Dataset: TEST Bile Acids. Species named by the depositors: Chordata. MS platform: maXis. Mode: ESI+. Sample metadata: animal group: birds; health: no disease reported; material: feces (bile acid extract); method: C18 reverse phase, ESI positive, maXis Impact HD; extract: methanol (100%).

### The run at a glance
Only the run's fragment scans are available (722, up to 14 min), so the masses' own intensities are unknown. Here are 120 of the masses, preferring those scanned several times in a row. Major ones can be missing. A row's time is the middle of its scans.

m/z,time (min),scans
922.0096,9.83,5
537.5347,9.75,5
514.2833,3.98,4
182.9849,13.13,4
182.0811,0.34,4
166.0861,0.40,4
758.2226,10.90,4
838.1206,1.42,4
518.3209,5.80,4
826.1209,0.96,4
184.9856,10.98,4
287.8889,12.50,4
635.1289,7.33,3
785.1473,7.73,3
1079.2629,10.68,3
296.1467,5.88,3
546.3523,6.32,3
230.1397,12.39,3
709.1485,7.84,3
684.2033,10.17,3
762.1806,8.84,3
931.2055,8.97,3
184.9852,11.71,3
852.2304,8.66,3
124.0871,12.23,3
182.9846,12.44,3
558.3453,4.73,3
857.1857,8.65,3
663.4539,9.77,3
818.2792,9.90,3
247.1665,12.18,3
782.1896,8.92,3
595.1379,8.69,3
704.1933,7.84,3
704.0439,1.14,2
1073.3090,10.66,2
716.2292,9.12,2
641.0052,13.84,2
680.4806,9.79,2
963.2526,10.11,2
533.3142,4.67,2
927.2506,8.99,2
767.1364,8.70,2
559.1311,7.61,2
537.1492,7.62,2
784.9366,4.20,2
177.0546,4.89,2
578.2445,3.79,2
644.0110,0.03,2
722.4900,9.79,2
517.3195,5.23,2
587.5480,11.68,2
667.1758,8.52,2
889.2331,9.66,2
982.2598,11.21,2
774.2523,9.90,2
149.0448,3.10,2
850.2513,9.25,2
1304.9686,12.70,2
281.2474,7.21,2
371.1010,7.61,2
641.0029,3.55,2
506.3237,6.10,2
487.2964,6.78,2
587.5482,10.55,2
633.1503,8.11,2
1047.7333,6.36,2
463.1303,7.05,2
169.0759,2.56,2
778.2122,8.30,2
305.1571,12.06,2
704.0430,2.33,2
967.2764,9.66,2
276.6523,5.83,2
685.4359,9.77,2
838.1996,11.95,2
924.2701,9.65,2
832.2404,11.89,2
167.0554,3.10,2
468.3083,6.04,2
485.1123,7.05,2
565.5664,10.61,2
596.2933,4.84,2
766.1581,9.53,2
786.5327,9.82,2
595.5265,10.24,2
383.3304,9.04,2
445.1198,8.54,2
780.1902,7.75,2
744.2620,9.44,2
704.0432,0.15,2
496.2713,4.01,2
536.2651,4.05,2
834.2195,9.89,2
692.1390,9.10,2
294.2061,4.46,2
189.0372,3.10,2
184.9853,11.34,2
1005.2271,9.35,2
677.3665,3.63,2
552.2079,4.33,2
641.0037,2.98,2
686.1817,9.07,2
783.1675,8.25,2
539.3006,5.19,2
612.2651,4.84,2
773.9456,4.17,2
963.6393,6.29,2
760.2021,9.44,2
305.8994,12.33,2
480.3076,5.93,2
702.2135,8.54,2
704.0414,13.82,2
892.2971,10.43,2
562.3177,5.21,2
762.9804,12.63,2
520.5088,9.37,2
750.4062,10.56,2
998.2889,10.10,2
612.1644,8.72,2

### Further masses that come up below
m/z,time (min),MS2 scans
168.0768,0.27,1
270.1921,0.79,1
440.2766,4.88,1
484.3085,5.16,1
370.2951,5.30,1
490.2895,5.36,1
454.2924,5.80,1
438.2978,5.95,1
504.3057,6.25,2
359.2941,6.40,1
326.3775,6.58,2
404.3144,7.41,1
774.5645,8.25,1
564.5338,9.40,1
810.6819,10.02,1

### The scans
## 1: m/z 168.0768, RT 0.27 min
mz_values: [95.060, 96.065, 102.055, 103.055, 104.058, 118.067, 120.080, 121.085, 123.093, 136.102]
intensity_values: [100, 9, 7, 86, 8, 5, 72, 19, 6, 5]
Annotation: [M+H]+ of C7H9N3O2: Spinacine, O=C(O)C1Cc2[nH]cnc2CN1. Some main peaks are unassigned, so the spectrum may be mixed.

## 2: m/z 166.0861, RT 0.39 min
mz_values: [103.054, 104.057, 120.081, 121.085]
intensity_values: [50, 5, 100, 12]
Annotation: [M+H]+ of C9H11NO2: Phenylalanine, NC(Cc1ccccc1)C(=O)O. Likely class: Carboxylic acids and derivatives.
Candidates for C9H11NO2 [M+H]+, with the chance of each: Phenylalanine, NC(Cc1ccccc1)C(=O)O (0.93); not listed (0.07)
Annotated peaks: 103.054 C8H7+ (CH5NO2 lost); 120.081 C8H10N+ phenylalanine immonium

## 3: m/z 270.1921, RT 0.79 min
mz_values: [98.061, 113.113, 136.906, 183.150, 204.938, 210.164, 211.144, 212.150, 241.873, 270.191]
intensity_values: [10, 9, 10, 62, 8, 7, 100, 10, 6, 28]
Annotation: [M+H]+ of C12H23N5O2; a weak lead is cyclo(L-Leu-Arg), CC(C)CC1NC(=O)C(CCCNC(=N)N)NC1=O or something close to it. Likely class: Carboxylic acids and derivatives. A better scan would help confirm this.
Candidates for C12H23N5O2 [M+H]+, with the chance of each: cyclo(L-Leu-Arg), CC(C)CC1NC(=O)C(CCCNC(=N)N)NC1=O (0.39); CCC(C)C1NC(=O)C(CCCNC(=N)N)NC1=O (in silico) (0.06); not listed (0.55)
Annotated peaks: 211.144 C11H19N2O2+ (CH5N3 lost); 270.191 precursor

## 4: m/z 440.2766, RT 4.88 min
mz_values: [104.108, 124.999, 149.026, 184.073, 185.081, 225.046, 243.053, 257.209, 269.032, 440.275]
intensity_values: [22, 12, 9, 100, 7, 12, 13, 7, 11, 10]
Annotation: LPC 12:0, C20H42NO7P, [M+H]+; lysophosphatidylcholine by its class-specific fragments.
Annotated peaks: 124.999 C2H6O4P+; 184.073 C5H15NO4P+; 185.081 C9H13O4+; 440.275 precursor

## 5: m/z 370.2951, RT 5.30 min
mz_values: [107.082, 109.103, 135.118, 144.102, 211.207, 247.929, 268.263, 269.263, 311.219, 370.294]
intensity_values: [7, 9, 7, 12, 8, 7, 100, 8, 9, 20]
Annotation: A weak lead: CAR 14:1, C21H40NO4, [M]+. A better scan would help confirm this.
Annotated peaks: 144.102 C7H14NO2+; 268.263 C17H34NO+ (C4H6O3 lost); 370.294 precursor

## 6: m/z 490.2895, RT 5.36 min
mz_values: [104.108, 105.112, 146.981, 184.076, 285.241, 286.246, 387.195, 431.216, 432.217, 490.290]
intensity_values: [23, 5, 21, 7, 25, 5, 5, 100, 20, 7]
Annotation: A weak lead: LPC 14:0, C22H46NO7P, [M+Na]+.
Annotated peaks: 104.108 C5H14NO+; 146.981 C2H5NaO4P+; 184.076 C12H10NO+; 285.241 C17H33O3+; 431.216 C19H37NaO7P+ (C3H9N lost); 490.290 precursor

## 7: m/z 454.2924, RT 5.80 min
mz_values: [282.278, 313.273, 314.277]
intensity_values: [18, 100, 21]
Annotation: LPE 16:0, C21H44NO7P, [M+H]+; lysophosphatidylethanolamine by its class-specific fragments.
Annotated peaks: 282.278 C18H36NO+ (C3H9O6P lost); 313.273 C19H37O3+ (C2H8NO4P lost)

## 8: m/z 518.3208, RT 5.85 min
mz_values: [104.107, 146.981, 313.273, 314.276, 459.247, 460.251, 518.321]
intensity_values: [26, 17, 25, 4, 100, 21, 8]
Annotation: [M+Na]+ of LPC 16:0, C24H50NO7P.
Annotated peaks: 104.107 C5H14NO+; 146.981 C2H5NaO4P+; 313.273 C19H37O3+; 459.247 C21H41NaO7P+ (C3H9N lost); 518.321 precursor

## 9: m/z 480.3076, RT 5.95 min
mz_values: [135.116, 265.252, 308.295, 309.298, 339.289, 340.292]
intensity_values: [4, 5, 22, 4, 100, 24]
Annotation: Lipid: LPE 18:1 (C23H46NO7P, [M+H]+).
Annotated peaks: 135.116 C10H15+; 265.252 C18H33O+; 308.295 C20H38NO+ (C3H9O6P lost); 339.289 C21H39O3+ (C2H8NO4P lost)

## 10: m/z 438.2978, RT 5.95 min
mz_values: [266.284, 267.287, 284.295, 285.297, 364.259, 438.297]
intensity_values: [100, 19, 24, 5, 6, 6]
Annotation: C21H44NO6P, seen as [M+H]+: LPE O-16:1.
Annotated peaks: 266.284 C18H36N+ (C3H9O6P lost); 284.295 C18H38NO+ (C3H7O5P lost); 438.297 precursor

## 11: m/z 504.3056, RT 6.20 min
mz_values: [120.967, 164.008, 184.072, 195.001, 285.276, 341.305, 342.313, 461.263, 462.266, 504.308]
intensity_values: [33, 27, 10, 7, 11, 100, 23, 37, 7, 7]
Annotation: Likely the lipid LPE 18:0 (C23H48NO7P, [M+Na]+).
Annotated peaks: 164.008 C2H8NNaO4P+; 341.305 C21H41O3+ (C2H7NNaO4P lost); 461.263 C21H43NaO7P+ (C2H5N lost); 504.308 precursor

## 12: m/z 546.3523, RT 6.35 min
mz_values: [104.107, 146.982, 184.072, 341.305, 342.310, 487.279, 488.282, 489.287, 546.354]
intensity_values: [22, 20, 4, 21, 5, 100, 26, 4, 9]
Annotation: LPC 18:0, C26H54NO7P, [M+Na]+ (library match). Class: lysophosphatidylcholine.
Annotated peaks: 104.107 C5H14NO+; 146.982 C2H5NaO4P+; 341.305 C21H41O3+; 487.279 C23H45NaO7P+ (C3H9N lost); 546.354 precursor

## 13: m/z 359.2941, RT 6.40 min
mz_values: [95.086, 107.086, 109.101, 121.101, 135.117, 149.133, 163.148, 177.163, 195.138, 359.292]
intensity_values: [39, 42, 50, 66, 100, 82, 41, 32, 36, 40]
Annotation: [M+H-H2O]+ of C24H40O3; best candidate, uncertain: Lithocholic acid, CC(CCC(=O)O)C1CCC2C3CCC4CC(O)CCC4(C)C3CCC12C. Likely class: Steroids and steroid derivatives.
Candidates for C24H40O3 [M+H-H2O]+, with the chance of each: Lithocholic acid, CC(CCC(=O)O)C1CCC2C3CCC4CC(O)CCC4(C)C3CCC12C (0.58); CC(CCC(=O)O)C1CCC2C3CCC4CCCC(O)C4(C)C3CCC12C (0.04); 7alpha-Hydroxy-5beta-cholan-24-oic Acid, CC(CCC(=O)O)C1CCC2C3C(O)CC4CCCCC4(C)C3CCC12C (0.03); not listed (0.35)
Annotated peaks: 95.086 C7H11+; 107.086 C8H11+; 109.101 C8H13+; 121.101 C9H13+; 135.117 C10H15+; 149.133 C11H17+; 163.148 C12H19+ (C12H20O2 lost); 195.138 C12H19O2+ (C12H20 lost); 359.292 precursor

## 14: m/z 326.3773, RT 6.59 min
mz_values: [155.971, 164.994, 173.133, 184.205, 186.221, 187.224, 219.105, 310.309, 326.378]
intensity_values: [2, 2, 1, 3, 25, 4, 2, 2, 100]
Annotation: [M]+ of C22H48N: Didecyl-dimethylammonium, CCCCCCCCCC[N+](C)(C)CCCCCCCCCC, or an isomer much like it.
Annotated peaks: 184.205 C12H26N+ (C10H22 lost); 186.221 C12H28N+ (C10H20 lost); 326.378 precursor

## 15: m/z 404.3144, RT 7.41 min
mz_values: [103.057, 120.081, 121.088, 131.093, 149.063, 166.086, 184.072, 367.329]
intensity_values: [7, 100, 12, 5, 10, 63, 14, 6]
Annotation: [M+H]+ of C25H41NO3; a weak lead is Phe-C16:0, CCCCCCCCCCCCCCCC(=O)NC(Cc1ccccc1)C(=O)O or something close to it. A better scan would help confirm this.
Annotated peaks: 120.081 C8H10N+; 121.088 C8H11N+•; 166.086 C9H12NO2+

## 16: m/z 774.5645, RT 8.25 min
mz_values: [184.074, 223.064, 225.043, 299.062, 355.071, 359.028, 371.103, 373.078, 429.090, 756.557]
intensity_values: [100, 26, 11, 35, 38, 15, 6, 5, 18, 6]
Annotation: Likely the lipid PC 34:2;O (C42H80NO9P, [M+H]+).

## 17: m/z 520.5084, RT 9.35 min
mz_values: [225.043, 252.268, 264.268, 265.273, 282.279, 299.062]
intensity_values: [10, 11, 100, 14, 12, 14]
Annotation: Lipid: Cer 18:1;O2/16:0 (C34H67NO3, [M+H-H2O]+).
Annotated peaks: 252.268 C17H34N+; 264.268 C18H34N+; 282.279 C18H36NO+

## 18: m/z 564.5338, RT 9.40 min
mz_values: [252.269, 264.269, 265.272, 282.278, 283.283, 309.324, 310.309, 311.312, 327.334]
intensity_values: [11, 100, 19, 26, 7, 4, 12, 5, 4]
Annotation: ceramide; Cer 18:1;O2/18:1; C36H69NO3; [M+H]+.
Annotated peaks: 252.269 C17H34N+; 264.269 C18H34N+; 282.278 C18H36NO+

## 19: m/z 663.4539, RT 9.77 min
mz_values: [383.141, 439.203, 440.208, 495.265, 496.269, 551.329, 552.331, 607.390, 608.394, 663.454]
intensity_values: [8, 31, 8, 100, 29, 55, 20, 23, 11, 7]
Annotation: [M+H]+, C42H63O4P, CC(C)(C)c1ccc(OP(=O)(Oc2ccc(C(C)(C)C)cc2C(C)(C)C)Oc2ccc(C(C)(C)C)cc2C(C)(C)C)c(C(C)(C)C)c1, Tris(2,4-di-tert-butylphenyl)phosphate [level 2].
Annotated peaks: 383.141 C22H24O4P+; 439.203 C26H32O4P+; 495.265 C30H40O4P+ (C12H24 lost); 551.329 C34H48O4P+ (C8H16 lost); 607.390 C38H56O4P+ (C4H8 lost); 663.454 precursor

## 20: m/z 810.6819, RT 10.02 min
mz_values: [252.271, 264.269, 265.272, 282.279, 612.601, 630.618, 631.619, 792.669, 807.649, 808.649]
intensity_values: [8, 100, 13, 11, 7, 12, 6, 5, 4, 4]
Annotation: Fragments are those of a hexosylceramide. Mass fits HexCer 18:1;O2/24:1, C48H91NO8, as [M+H]+. Double-bond positions are not determined.
Annotated peaks: 264.269 C18H34N+; 282.279 C18H36NO+; 630.618 C42H80NO2+ (C6H12O6 lost); 792.669 C48H90NO7+ (H2O lost)

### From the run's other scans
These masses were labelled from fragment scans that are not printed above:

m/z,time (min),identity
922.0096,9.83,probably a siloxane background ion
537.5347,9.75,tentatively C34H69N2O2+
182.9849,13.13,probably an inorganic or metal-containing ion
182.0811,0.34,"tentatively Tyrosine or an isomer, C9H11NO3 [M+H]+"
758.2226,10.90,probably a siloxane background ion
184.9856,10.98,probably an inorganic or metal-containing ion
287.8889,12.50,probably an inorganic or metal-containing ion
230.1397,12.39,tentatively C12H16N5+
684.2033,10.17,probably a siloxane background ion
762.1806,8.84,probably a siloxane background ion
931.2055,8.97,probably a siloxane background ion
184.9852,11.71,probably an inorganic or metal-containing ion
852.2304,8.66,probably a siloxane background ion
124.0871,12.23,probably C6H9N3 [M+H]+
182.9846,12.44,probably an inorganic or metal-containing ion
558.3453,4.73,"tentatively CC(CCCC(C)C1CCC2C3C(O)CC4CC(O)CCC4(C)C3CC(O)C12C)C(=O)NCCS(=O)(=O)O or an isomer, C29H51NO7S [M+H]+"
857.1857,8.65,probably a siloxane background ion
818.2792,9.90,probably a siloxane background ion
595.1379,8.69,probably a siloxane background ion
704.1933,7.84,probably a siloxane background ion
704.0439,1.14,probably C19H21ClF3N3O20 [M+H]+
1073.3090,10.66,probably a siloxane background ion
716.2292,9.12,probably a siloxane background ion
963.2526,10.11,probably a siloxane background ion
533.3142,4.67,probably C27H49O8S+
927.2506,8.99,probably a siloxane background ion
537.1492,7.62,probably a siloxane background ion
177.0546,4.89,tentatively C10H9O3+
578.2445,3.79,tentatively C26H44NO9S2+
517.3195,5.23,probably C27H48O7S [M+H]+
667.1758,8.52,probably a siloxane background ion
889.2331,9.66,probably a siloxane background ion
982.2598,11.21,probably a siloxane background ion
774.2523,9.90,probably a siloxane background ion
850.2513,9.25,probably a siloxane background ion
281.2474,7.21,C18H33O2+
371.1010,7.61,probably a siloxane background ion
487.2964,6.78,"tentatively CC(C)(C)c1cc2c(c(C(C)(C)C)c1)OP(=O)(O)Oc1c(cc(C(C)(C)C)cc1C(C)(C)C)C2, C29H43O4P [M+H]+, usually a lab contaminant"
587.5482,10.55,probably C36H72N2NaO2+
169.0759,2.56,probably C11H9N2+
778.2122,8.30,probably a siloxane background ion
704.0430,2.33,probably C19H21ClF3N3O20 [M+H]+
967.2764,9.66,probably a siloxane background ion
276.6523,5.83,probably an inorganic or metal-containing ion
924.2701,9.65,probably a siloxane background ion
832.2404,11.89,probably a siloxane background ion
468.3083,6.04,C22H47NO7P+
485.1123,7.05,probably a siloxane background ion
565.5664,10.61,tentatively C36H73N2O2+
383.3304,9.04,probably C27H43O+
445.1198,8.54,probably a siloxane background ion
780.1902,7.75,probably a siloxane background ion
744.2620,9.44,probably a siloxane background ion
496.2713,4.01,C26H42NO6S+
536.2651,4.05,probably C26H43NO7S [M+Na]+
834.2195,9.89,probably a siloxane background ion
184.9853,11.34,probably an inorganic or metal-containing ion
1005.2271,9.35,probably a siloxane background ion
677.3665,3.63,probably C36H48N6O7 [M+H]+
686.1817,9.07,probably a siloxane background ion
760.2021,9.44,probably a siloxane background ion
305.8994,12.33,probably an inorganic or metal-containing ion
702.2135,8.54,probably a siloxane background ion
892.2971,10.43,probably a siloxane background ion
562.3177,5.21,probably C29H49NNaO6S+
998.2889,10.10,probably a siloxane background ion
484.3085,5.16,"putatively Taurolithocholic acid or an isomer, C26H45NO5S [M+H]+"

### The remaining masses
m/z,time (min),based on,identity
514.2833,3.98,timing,probably [M+H]+ of the molecule that gives 536.2651 (C26H43NO7S)
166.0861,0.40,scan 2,"Phenylalanine, C9H11NO2 [M+H]+"
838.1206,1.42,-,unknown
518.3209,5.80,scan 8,"LPC 16:0, C24H50NO7P [M+Na]+"
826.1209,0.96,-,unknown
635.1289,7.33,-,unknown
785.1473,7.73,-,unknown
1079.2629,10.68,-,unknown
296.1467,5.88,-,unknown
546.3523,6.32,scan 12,"putatively LPC 18:0, C26H54NO7P [M+Na]+"
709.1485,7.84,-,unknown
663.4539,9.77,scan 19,"putatively Tris(2,4-di-tert-butylphenyl)phosphate, C42H63O4P [M+H]+, usually a lab contaminant"
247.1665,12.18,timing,probably [2M+H]+ of the molecule that gives 124.0871 (C6H9N3)
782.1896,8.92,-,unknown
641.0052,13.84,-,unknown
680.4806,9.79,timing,"probably [M+NH4]+ of the molecule that gives 663.4539 (putatively Tris(2,4-di-tert-butylphenyl)phosphate), usually a lab contaminant"
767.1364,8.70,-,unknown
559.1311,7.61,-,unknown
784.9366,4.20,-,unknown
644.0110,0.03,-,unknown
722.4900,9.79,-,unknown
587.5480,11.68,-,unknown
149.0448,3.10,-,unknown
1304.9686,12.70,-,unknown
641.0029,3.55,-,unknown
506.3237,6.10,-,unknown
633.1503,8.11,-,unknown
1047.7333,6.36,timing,probably [2M+H]+ of the molecule that gives 546.3523 (putatively LPC 18:0)
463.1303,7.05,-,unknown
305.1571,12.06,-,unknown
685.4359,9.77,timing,"probably [M+Na]+ of the molecule that gives 663.4539 (putatively Tris(2,4-di-tert-butylphenyl)phosphate), usually a lab contaminant"
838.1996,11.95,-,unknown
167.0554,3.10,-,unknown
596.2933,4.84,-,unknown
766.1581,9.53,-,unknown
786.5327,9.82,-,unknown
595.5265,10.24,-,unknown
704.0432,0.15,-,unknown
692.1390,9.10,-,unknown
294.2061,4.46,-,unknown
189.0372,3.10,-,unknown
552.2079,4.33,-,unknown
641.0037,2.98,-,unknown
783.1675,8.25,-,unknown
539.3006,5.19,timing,probably [M+Na]+ of the molecule that gives 517.3195 (C27H48O7S)
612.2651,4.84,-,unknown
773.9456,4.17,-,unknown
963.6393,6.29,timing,probably [2M+H]+ of the molecule that gives 504.3057 (likely LPE 18:0)
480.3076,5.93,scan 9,"LPE 18:1, C23H46NO7P [M+H]+"
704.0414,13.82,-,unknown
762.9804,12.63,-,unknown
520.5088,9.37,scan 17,"Cer 18:1;O2/16:0, C34H67NO3 [M+H-H2O]+"
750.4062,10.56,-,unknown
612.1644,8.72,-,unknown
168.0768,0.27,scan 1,"likely Spinacine, C7H9N3O2 [M+H]+ (the spectrum may be mixed)"
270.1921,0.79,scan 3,"tentatively cyclo(L-Leu-Arg) or an isomer, C12H23N5O2 [M+H]+"
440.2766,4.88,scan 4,"LPC 12:0, C20H42NO7P [M+H]+"
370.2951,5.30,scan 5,"tentatively CAR 14:1, C21H40NO4 [M]+"
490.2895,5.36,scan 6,"tentatively LPC 14:0, C22H46NO7P [M+Na]+"
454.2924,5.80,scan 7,"LPE 16:0, C21H44NO7P [M+H]+"
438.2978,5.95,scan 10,"putatively LPE O-16:1, C21H44NO6P [M+H]+"
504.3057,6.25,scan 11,"likely LPE 18:0, C23H48NO7P [M+Na]+"
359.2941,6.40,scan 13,"tentatively Lithocholic acid, C24H40O3 [M+H-H2O]+"
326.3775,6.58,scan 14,"Didecyl-dimethylammonium or an isomer, C22H48N [M]+, usually a lab contaminant"
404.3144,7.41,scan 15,"tentatively Phe-C16:0 or an isomer, C25H41NO3 [M+H]+"
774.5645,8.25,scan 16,"likely PC 34:2;O, C42H80NO9P [M+H]+"
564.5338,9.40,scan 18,"Cer 18:1;O2/18:1, C36H69NO3 [M+H]+"
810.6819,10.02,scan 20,"HexCer 18:1;O2/24:1, C48H91NO8 [M+H]+"

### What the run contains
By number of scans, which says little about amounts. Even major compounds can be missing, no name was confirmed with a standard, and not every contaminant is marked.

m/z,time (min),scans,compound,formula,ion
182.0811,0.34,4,tentatively Tyrosine or an isomer,C9H11NO3,[M+H]+
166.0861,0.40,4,Phenylalanine,C9H11NO2,[M+H]+
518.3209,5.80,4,LPC 16:0,C24H50NO7P,[M+Na]+
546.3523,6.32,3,putatively LPC 18:0,C26H54NO7P,[M+Na]+
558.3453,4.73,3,tentatively CC(CCCC(C)C1CCC2C3C(O)CC4CC(O)CCC4(C)C3CC(O)C12C)C(=O)NCCS(=O)(=O)O or an isomer,C29H51NO7S,[M+H]+
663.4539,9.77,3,"putatively Tris(2,4-di-tert-butylphenyl)phosphate, usually a lab contaminant",C42H63O4P,[M+H]+
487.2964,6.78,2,"tentatively CC(C)(C)c1cc2c(c(C(C)(C)C)c1)OP(=O)(O)Oc1c(cc(C(C)(C)C)cc1C(C)(C)C)C2, usually a lab contaminant",C29H43O4P,[M+H]+
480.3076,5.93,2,LPE 18:1,C23H46NO7P,[M+H]+
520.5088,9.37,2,Cer 18:1;O2/16:0,C34H67NO3,[M+H-H2O]+
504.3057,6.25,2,likely LPE 18:0,C23H48NO7P,[M+Na]+
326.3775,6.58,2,"Didecyl-dimethylammonium or an isomer, usually a lab contaminant",C22H48N,[M]+
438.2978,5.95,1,putatively LPE O-16:1,C21H44NO6P,[M+H]+
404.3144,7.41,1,tentatively Phe-C16:0 or an isomer,C25H41NO3,[M+H]+
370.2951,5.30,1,tentatively CAR 14:1,C21H40NO4,[M]+
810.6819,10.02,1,HexCer 18:1;O2/24:1,C48H91NO8,[M+H]+
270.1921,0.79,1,tentatively cyclo(L-Leu-Arg) or an isomer,C12H23N5O2,[M+H]+
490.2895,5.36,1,tentatively LPC 14:0,C22H46NO7P,[M+Na]+
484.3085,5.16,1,putatively Taurolithocholic acid or an isomer,C26H45NO5S,[M+H]+
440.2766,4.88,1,LPC 12:0,C20H42NO7P,[M+H]+
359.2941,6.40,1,tentatively Lithocholic acid,C24H40O3,[M+H-H2O]+
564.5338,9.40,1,Cer 18:1;O2/18:1,C36H69NO3,[M+H]+
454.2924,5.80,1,LPE 16:0,C21H44NO7P,[M+H]+
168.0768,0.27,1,likely Spinacine (the spectrum may be mixed),C7H9N3O2,[M+H]+
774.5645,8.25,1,likely PC 34:2;O,C42H80NO9P,[M+H]+